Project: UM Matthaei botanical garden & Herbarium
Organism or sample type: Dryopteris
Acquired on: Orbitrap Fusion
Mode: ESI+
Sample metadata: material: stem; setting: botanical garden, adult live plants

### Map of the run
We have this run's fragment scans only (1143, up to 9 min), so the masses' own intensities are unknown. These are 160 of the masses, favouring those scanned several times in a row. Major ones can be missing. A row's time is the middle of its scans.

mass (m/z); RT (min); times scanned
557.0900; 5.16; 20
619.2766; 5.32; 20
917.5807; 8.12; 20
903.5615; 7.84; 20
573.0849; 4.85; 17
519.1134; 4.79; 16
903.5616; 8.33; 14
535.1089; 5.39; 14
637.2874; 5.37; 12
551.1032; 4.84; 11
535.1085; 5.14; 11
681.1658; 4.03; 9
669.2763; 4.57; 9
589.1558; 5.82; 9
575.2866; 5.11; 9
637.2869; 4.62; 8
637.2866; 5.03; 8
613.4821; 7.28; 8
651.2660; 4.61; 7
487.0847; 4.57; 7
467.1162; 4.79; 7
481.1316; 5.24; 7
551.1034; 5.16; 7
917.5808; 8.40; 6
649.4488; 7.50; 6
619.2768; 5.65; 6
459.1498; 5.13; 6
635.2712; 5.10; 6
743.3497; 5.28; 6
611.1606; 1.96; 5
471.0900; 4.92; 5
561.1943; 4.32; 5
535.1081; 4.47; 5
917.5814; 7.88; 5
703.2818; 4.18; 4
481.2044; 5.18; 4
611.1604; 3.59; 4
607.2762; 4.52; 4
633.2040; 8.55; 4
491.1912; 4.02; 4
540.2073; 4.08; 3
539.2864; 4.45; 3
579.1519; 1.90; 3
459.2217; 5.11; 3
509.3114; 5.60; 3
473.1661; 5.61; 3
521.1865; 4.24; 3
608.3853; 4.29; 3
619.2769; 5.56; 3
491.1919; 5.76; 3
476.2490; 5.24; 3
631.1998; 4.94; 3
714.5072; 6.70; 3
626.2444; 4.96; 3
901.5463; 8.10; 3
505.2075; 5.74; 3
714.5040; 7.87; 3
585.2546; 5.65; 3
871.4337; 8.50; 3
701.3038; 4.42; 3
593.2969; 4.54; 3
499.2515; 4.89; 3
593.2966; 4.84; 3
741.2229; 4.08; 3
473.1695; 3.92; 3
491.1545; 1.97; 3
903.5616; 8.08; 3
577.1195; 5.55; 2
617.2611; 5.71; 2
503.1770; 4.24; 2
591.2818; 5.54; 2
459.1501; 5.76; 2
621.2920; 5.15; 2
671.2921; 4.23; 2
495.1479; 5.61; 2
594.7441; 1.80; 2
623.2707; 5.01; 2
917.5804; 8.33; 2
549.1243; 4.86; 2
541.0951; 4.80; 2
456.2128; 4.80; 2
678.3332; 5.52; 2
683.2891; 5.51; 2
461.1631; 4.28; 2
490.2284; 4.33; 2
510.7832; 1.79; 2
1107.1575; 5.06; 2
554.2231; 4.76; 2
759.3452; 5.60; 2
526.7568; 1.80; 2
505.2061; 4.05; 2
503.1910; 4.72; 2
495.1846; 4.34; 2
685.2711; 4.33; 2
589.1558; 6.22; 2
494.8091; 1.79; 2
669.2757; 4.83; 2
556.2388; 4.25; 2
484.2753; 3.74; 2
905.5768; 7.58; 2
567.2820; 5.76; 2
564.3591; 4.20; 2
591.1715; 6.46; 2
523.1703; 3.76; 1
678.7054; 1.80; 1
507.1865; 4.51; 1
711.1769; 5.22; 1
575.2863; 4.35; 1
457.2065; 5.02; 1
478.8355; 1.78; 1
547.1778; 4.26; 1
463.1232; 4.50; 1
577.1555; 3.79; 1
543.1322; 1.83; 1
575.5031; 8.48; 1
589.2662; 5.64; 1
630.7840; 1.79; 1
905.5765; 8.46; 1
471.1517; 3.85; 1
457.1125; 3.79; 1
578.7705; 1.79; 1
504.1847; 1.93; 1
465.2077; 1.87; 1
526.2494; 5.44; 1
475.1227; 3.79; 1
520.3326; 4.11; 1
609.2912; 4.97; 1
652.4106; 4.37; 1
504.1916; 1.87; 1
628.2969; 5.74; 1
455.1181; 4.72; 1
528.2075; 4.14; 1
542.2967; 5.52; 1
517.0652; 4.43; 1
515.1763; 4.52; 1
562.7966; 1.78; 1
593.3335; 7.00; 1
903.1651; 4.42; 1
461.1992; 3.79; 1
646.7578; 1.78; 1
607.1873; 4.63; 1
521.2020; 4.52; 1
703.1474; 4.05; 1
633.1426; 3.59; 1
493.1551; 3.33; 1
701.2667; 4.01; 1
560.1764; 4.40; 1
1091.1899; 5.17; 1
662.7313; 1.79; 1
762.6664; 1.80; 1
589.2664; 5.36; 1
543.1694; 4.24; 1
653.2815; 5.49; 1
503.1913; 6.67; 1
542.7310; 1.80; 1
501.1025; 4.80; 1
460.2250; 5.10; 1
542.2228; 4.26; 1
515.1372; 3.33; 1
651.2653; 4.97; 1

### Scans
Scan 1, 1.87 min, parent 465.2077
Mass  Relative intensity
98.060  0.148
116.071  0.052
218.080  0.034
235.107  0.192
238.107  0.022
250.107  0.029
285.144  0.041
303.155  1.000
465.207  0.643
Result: Precursor loses C6H10O5 to 303.155. Fragment formulas: 303.155 C13H23N2O6+, 235.107 C12H15N2O3+, 116.071 C5H10NO2+, 98.060 C5H8NO+. Tentatively COC1=C(NC(CCC(N)=O)COC2OC(CO)C(O)C(O)C2O)CC(O)(CO)CC1=O or a related isomer (C19H32N2O11, [M+H]+). (p = 0.51).
Ranked candidates for C19H32N2O11 [M+H]+:
  COC1=C(NC(CCC(N)=O)COC2OC(CO)C(O)C(O)C2O)CC(O)(CO)CC1=O (38%)
  COC1=C(NC(CCC(N)=O)COC2C(CO)OC(O)C(O)C2O)CC(O)(CO)CC1=O (18%)
  COC1=C(NC(CO)CCC(N)=O)CC(CO)(OC2C(CO)OC(O)C(O)C2O)CC1=O (3%)
  not listed (41%)

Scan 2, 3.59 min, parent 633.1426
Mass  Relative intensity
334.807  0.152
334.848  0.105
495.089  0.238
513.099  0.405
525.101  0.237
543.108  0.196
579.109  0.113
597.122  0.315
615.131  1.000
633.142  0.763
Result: Precursor loses H2O to 615.131, 2 H2O to 597.122. Likely Luteolin 6-C-glucoside 8-C-arabinoside, O=c1cc(-c2ccc(O)c(O)c2)oc2c(C3OC(CO)C(O)C(O)C3O)c(O)c(C3OC(CO)C(O)C(O)C3O)c(O)c12 or a close isomer (C27H30O16, [M+Na]+). (p = 0.90).
Ranked candidates for C27H30O16 [M+Na]+:
  Luteolin 6-C-glucoside 8-C-arabinoside, O=c1cc(-c2ccc(O)c(O)c2)oc2c(C3OC(CO)C(O)C(O)C3O)c(O)c(C3OC(CO)C(O)C(O)C3O)c(O)c12 (29%)
  not listed (71%)

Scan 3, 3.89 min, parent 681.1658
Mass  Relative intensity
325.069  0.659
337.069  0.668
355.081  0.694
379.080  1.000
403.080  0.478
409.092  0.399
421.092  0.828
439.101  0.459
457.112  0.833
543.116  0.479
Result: Fragments: 543.116 C26H23O13+, 457.112 C23H21O10+, 439.101 C23H19O9+, 421.092 C23H17O8+, 379.080 C21H15O7+, 355.081 C19H15O7+. C30H33O18+; most likely C30H32O18 as [M+H]+. No structure assigned. (p = 0.98).
Ranked candidates for C30H32O18 [M+H]+:
  O=C(O)CC(=O)OCC1OC(c2c(O)c(C3OC(CO)C(O)C(O)C3O)c3oc(-c4ccc(O)cc4)cc(=O)c3c2O)C(O)C(O)C1O (in silico) (5%)
  O=C(O)CC(=O)OCC1OC(c2c(O)c(C3OC(CO)C(O)C(O)C3O)c(O)c3c(=O)cc(-c4ccc(O)cc4)oc23)C(O)C(O)C1O (in silico) (4%)
  O=C(O)CC(=O)OC1C(CO)OC(c2c(O)c(C3OC(CO)C(O)C(O)C3O)c3oc(-c4ccc(O)cc4)cc(=O)c3c2O)C(O)C1O (3%)
  not listed (88%)

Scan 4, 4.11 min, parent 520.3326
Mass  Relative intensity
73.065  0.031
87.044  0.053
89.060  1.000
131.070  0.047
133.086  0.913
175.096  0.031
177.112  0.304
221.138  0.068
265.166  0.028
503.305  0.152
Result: Putatively undecaethylene glycol (C22H46O12, [M+NH4]+): OCCOCCOCCOCCOCCOCCOCCOCCOCCOCCOCCO. Belongs to Organic oxygen compounds / Organooxygen compounds.

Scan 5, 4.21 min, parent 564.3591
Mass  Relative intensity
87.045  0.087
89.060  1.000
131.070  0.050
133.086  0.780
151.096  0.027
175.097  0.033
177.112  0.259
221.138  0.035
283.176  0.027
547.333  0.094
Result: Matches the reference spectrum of dodecaethylene glycol. Formula C24H50O13, ion [M+NH4]+, structure O(CCOCCOCCO)CCOCCOCCOCCOCCOCCOCCOCCOCCO.

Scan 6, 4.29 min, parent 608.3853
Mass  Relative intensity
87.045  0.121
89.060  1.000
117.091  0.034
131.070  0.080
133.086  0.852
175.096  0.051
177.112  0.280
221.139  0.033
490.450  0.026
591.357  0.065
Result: Tentative: HO-PEG13-OH (C26H54O14, [M+NH4]+), OCCOCCOCCOCCOCCOCCOCCOCCOCCOCCOCCOCCOCCO, or a close isomer.

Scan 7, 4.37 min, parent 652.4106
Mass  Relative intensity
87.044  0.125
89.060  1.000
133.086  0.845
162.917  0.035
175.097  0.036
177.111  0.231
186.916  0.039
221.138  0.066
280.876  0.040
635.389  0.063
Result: Peaks explained: 133.086 C6H13O3+, 89.060 C4H9O2+. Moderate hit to HO-PEG14-OH, OCCOCCOCCOCCOCCOCCOCCOCCOCCOCCOCCOCCOCCOCCO; C28H58O15 as [M+NH4]+. The formula is firmer than the structure.

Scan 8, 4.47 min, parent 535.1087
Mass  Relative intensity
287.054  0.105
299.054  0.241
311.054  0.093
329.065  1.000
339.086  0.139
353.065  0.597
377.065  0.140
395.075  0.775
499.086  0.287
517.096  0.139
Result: Fragments: 395.075 C21H15O8+, 329.065 C17H13O7+. Tentatively O=C(O)CC(=O)OCC1OC(c2c(O)cc3oc(-c4ccc(O)c(O)c4)cc(=O)c3c2O)C(O)C(O)C1O (C24H22O14, [M+H]+). (p = 0.54). Class: Flavonoids.
Ranked candidates for C24H22O14 [M+H]+:
  O=C(O)CC(=O)OCC1OC(c2c(O)cc3oc(-c4ccc(O)c(O)c4)cc(=O)c3c2O)C(O)C(O)C1O (54%)
  not listed (46%)

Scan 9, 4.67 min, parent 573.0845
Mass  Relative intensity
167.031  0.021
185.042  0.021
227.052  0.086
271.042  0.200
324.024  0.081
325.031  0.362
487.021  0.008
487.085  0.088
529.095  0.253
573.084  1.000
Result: [M+Na]+ of C24H22O15. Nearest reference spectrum Quercetin 3-O-malonylglucoside, O=C(O)CC(=O)OCC1OC(Oc2c(-c3ccc(O)c(O)c3)oc3cc(O)cc(O)c3c2=O)C(O)C(O)C1O; the fit is partial, so an isomer is as likely.

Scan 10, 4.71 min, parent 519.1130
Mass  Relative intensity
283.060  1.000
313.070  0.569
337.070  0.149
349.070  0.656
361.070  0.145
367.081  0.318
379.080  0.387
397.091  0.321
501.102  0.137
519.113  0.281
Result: C24H23O13+; most likely C24H22O13 as [M+H]+. No structure assigned. (p = 1.00) Class: Flavonoids.

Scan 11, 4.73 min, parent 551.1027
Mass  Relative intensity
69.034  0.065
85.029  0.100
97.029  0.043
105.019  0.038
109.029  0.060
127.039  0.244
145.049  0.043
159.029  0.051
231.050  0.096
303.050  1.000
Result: Appears at about the same time as scan 9, and together they fit one molecule, C24H22O15, as [M+Na]+ there and [M+H]+ here. Fragments: 303.050 C15H11O7+, 127.039 C6H7O3+, 85.029 C4H5O2+. [M+H]+ of Quercetin 3-O-malonylglucoside (C24H22O15); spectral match. C1(COC(=O)CC(=O)O)OC(Oc2c(-c3ccc(O)c(O)c3)oc3cc(O)cc(O)c3c2=O)C(O)C(O)C1O A positional isomer or stereoisomer could give the same spectrum. Compound class: Phenylpropanoids and polyketides > Flavonoids.

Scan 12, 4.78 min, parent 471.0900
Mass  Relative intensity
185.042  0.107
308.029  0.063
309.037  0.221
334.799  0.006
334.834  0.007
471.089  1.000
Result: Precursor loses C6H10O5 to 309.037. Assigned product ions: 309.037 C15H10NaO6+, 185.042 C6H10NaO5+. Likely Kaempferol-3-O-glucoside, O=c1c(OC2OC(CO)C(O)C(O)C2O)c(-c2ccc(O)cc2)oc2cc(O)cc(O)c12 or a close isomer (C21H20O11, [M+Na]+). (p = 0.82) Class: Flavonoids.

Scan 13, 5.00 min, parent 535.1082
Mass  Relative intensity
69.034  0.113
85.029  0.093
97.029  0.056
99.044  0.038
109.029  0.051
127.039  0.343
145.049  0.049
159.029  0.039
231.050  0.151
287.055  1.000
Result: Assigned product ions: 287.055 C15H11O6+, 127.039 C6H7O3+. Likely UNII-Y21Y84KXUM, O=C(O)CC(=O)OCC1OC(Oc2c(-c3ccc(O)cc3)oc3cc(O)cc(O)c3c2=O)C(O)C(O)C1O or a close isomer (C24H22O14, [M+H]+). (p = 0.76) Class: Flavonoids.

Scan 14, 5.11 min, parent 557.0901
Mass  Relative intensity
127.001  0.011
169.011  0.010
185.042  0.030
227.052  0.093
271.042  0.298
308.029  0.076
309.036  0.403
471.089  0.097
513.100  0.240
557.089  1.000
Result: Appears at about the same time as scan 13, and the two masses fit one molecule, C24H22O14, as [M+H]+ there and [M+Na]+ here. That would make the ion C24H22NaO14+.

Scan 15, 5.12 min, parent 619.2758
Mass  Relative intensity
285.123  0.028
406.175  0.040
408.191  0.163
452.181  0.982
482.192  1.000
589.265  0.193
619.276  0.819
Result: Precursor loses CH2O to 589.265. Peaks explained: 482.192 C25H28N3O7+, 452.181 C24H26N3O6+. C33H39N4O8+; most likely C33H38N4O8 as [M+H]+. No structure assigned. (p = 0.75)

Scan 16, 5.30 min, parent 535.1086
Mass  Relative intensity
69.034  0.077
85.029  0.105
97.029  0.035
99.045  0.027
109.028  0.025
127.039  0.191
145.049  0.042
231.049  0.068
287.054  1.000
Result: Likely UNII-Y21Y84KXUM, O=C(O)CC(=O)OCC1OC(Oc2c(-c3ccc(O)cc3)oc3cc(O)cc(O)c3c2=O)C(O)C(O)C1O or a close isomer (C24H22O14, [M+H]+). (p = 0.76) Class: Flavonoids.

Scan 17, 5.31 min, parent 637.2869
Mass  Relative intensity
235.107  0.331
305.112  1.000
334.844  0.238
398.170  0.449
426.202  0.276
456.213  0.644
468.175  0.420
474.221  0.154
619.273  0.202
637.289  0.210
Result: C33H41N4O9+; most likely C33H40N4O9 as [M+H]+. No structure assigned. (p = 0.79) Class: Tetrapyrroles and derivatives. This scan alone may not settle the call.

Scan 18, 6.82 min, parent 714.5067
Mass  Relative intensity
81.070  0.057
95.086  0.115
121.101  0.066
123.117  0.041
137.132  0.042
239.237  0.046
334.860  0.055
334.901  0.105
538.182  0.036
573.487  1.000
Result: phosphatidylethanolamine; PE 34:3; C39H72NO8P; [M+H]+.

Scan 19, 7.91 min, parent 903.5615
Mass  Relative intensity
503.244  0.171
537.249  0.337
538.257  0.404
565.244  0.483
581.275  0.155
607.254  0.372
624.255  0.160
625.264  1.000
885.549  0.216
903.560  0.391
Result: Precursor loses H2O to 885.549. Tentatively C=Cc1c(C)c2cc3nc(c4c5nc(cc6[nH]c(cc1[nH]2)c(C)c6CC)C(C)=C5C(=O)OC4(O)C(=O)OC)C(CCC(=O)OCC=C(C)CCCC(C)CCCC(C)CCCC(C)C)C3C or a related isomer (C55H74N4O7, [M+H]+). (p = 0.63) Class: Tetrapyrroles and derivatives.

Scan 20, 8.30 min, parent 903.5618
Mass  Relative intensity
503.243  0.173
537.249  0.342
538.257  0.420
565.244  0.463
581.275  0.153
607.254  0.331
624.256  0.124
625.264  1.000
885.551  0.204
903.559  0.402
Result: Precursor loses H2O to 885.551. Fragment formulas: 625.264 C35H37N4O7+, 607.254 C35H35N4O6+, 565.244 C33H33N4O5+, 537.249 C32H33N4O4+. Tentatively C=Cc1c(C)c2cc3nc(c4c5nc(cc6[nH]c(cc1[nH]2)c(C)c6CC)C(C)=C5C(=O)OC4(O)C(=O)OC)C(CCC(=O)OCC=C(C)CCCC(C)CCCC(C)CCCC(C)C)C3C or a related isomer (C55H74N4O7, [M+H]+). (p = 0.63) Class: Tetrapyrroles and derivatives.

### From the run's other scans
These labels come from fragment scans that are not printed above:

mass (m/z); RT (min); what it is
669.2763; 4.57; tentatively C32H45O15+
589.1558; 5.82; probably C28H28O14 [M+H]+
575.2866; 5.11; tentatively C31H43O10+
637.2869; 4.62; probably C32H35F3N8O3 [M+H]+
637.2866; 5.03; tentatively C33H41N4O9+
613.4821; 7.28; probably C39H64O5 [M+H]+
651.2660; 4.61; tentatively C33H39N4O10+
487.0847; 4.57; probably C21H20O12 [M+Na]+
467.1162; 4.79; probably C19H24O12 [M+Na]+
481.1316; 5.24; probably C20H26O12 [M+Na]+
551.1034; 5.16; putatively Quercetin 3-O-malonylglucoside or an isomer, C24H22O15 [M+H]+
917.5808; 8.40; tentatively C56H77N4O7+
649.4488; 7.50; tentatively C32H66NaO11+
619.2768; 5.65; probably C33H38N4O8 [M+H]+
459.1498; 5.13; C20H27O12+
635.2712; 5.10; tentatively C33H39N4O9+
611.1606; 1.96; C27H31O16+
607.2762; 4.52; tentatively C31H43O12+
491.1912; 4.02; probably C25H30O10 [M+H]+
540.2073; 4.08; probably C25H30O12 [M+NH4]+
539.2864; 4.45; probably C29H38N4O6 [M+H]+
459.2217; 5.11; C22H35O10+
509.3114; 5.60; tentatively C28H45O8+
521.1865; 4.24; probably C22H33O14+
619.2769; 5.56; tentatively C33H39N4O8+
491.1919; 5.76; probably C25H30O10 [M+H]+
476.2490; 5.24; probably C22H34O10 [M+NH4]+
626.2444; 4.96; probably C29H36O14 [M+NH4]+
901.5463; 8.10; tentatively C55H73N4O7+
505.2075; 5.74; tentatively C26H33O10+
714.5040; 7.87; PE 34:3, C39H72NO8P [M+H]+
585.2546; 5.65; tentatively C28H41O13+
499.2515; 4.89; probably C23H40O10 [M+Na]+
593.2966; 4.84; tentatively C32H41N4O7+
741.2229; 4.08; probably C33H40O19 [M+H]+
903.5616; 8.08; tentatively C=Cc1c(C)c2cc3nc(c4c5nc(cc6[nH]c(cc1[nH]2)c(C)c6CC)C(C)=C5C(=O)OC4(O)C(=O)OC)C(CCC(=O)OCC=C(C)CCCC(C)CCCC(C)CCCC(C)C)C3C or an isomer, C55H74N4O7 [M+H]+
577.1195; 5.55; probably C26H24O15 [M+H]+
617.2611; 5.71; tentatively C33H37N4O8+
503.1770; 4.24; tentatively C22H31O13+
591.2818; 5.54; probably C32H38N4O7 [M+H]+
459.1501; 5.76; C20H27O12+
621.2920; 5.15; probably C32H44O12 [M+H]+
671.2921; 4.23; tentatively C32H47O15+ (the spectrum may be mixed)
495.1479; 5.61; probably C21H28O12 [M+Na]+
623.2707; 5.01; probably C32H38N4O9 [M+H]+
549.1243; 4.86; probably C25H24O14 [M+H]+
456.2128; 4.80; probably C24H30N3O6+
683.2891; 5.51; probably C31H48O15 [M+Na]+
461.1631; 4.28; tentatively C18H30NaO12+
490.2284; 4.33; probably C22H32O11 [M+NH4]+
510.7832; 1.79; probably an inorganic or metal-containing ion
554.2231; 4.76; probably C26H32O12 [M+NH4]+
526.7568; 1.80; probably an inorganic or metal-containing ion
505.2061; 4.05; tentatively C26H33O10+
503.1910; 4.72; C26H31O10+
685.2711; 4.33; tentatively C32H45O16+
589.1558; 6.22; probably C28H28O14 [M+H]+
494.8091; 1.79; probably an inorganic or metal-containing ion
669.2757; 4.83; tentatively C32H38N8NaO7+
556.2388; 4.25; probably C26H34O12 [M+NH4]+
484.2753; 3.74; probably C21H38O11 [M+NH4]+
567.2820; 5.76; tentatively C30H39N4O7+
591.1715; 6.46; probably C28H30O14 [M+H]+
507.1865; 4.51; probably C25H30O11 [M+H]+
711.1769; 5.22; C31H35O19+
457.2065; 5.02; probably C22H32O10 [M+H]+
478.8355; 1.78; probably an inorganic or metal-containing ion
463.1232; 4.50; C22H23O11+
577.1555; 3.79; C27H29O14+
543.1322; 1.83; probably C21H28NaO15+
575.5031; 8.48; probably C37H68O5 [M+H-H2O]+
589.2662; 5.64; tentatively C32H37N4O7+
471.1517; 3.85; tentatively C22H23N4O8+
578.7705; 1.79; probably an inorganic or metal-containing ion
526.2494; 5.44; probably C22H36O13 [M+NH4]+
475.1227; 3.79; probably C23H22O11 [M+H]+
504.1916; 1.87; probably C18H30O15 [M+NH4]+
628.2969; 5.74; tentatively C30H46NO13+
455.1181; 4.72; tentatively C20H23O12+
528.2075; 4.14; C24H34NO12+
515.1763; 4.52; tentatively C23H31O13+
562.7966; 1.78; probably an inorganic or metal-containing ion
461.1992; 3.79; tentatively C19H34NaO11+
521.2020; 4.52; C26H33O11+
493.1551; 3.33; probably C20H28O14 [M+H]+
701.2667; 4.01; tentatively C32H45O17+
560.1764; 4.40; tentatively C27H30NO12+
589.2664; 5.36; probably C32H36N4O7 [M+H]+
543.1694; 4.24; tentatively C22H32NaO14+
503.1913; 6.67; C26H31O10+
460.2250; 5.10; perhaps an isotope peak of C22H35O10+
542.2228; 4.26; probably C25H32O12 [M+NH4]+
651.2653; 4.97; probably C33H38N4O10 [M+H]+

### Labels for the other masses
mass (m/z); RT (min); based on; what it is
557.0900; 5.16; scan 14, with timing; probably [M+Na]+ of the molecule that gives 535.1085 (likely UNII-Y21Y84KXUM or an isomer)
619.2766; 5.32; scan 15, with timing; probably [M+H-H2O]+ of the molecule that gives 637.2874 (C33H40N4O9)
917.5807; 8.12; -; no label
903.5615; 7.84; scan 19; tentatively C=Cc1c(C)c2cc3nc(c4c5nc(cc6[nH]c(cc1[nH]2)c(C)c6CC)C(C)=C5C(=O)OC4(O)C(=O)OC)C(CCC(=O)OCC=C(C)CCCC(C)CCCC(C)CCCC(C)C)C3C or an isomer, C55H74N4O7 [M+H]+
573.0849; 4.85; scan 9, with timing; probably [M+Na]+ of the molecule that gives 551.1032 (putatively Quercetin 3-O-malonylglucoside or an isomer)
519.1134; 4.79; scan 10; probably C24H22O13 [M+H]+
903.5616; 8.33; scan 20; tentatively C=Cc1c(C)c2cc3nc(c4c5nc(cc6[nH]c(cc1[nH]2)c(C)c6CC)C(C)=C5C(=O)OC4(O)C(=O)OC)C(CCC(=O)OCC=C(C)CCCC(C)CCCC(C)CCCC(C)C)C3C or an isomer, C55H74N4O7 [M+H]+
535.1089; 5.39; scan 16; likely UNII-Y21Y84KXUM or an isomer, C24H22O14 [M+H]+
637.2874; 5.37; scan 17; probably C33H40N4O9 [M+H]+
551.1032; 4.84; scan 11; putatively Quercetin 3-O-malonylglucoside or an isomer, C24H22O15 [M+H]+
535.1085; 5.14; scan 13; likely UNII-Y21Y84KXUM or an isomer, C24H22O14 [M+H]+
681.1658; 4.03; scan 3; probably C30H32O18 [M+H]+
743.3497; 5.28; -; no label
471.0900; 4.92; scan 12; likely Kaempferol-3-O-glucoside or an isomer, C21H20O11 [M+Na]+
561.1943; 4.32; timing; probably [M+Na]+ of the molecule that gives 556.2388 (C26H34O12)
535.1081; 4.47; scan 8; tentatively O=C(O)CC(=O)OCC1OC(c2c(O)cc3oc(-c4ccc(O)c(O)c4)cc(=O)c3c2O)C(O)C(O)C1O, C24H22O14 [M+H]+
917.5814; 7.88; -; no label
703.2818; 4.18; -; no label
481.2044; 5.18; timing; probably [M+Na]+ of the molecule that gives 476.2490 (C22H34O10)
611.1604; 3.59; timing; probably [M+H]+ of the molecule that gives 633.1426 (likely Luteolin 6-C-glucoside 8-C-arabinoside or an isomer)
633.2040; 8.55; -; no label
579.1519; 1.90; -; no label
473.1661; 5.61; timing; probably [M+H]+ of the molecule that gives 495.1479 (C21H28O12)
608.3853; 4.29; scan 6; tentatively HO-PEG13-OH or an isomer, C26H54O14 [M+NH4]+, usually a lab contaminant
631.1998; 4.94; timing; probably [M+Na]+ of the molecule that gives 626.2444 (C29H36O14)
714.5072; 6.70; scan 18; PE 34:3, C39H72NO8P [M+H]+
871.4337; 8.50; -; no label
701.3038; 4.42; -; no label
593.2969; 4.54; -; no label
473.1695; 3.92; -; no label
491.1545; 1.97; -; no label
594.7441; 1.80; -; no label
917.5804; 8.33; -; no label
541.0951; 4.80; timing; probably [M+Na]+ of the molecule that gives 519.1134 (C24H22O13)
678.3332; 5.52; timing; probably [M+NH4]+ of the molecule that gives 683.2891 (C31H48O15)
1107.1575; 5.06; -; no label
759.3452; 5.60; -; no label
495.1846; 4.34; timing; probably [M+Na]+ of the molecule that gives 490.2284 (C22H32O11)
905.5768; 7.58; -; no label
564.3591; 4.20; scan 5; putatively dodecaethylene glycol, C24H50O13 [M+NH4]+, usually a lab contaminant
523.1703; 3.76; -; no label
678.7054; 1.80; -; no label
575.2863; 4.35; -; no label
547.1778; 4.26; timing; probably [M+Na]+ of the molecule that gives 542.2228 (C25H32O12)
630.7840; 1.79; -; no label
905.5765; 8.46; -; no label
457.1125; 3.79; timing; probably [M+H-H2O]+ of the molecule that gives 475.1227 (C23H22O11)
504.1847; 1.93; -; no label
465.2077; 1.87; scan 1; tentatively COC1=C(NC(CCC(N)=O)COC2OC(CO)C(O)C(O)C2O)CC(O)(CO)CC1=O or an isomer, C19H32N2O11 [M+H]+
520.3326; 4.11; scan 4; putatively undecaethylene glycol, C22H46O12 [M+NH4]+, usually a lab contaminant
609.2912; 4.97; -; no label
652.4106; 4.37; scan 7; tentatively HO-PEG14-OH or an isomer, C28H58O15 [M+NH4]+, usually a lab contaminant
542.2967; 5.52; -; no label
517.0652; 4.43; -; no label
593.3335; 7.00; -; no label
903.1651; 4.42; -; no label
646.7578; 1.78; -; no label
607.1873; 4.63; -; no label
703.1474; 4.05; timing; probably [M+Na]+ of the molecule that gives 681.1658 (C30H32O18)
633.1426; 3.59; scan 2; likely Luteolin 6-C-glucoside 8-C-arabinoside or an isomer, C27H30O16 [M+Na]+
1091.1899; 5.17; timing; probably [2M+Na]+ of the molecule that gives 535.1085 (likely UNII-Y21Y84KXUM or an isomer)
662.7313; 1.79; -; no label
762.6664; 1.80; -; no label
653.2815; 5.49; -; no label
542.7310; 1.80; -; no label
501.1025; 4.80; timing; probably [M+H-H2O]+ of the molecule that gives 519.1134 (C24H22O13)
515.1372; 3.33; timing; probably [M+Na]+ of the molecule that gives 493.1551 (C20H28O14)

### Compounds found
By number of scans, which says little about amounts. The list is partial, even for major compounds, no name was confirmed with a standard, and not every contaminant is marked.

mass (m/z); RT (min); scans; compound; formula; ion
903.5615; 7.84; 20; tentatively C=Cc1c(C)c2cc3nc(c4c5nc(cc6[nH]c(cc1[nH]2)c(C)c6CC)C(C)=C5C(=O)OC4(O)C(=O)OC)C(CCC(=O)OCC=C(C)CCCC(C)CCCC(C)CCCC(C)C)C3C or an isomer; C55H74N4O7; [M+H]+
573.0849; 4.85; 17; putatively Quercetin 3-O-malonylglucoside or an isomer; C24H22O15; probably [M+Na]+
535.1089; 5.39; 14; likely UNII-Y21Y84KXUM or an isomer; C24H22O14; [M+H]+
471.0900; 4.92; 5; likely Kaempferol-3-O-glucoside or an isomer; C21H20O11; [M+Na]+
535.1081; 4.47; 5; tentatively O=C(O)CC(=O)OCC1OC(c2c(O)cc3oc(-c4ccc(O)c(O)c4)cc(=O)c3c2O)C(O)C(O)C1O; C24H22O14; [M+H]+
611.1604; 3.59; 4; likely Luteolin 6-C-glucoside 8-C-arabinoside or an isomer; C27H30O16; probably [M+H]+
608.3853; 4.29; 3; tentatively HO-PEG13-OH or an isomer, usually a lab contaminant; C26H54O14; [M+NH4]+
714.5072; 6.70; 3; PE 34:3; C39H72NO8P; [M+H]+
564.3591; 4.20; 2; putatively dodecaethylene glycol, usually a lab contaminant; C24H50O13; [M+NH4]+
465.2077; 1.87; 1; tentatively COC1=C(NC(CCC(N)=O)COC2OC(CO)C(O)C(O)C2O)CC(O)(CO)CC1=O or an isomer; C19H32N2O11; [M+H]+
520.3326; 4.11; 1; putatively undecaethylene glycol, usually a lab contaminant; C22H46O12; [M+NH4]+
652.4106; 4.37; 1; tentatively HO-PEG14-OH or an isomer, usually a lab contaminant; C28H58O15; [M+NH4]+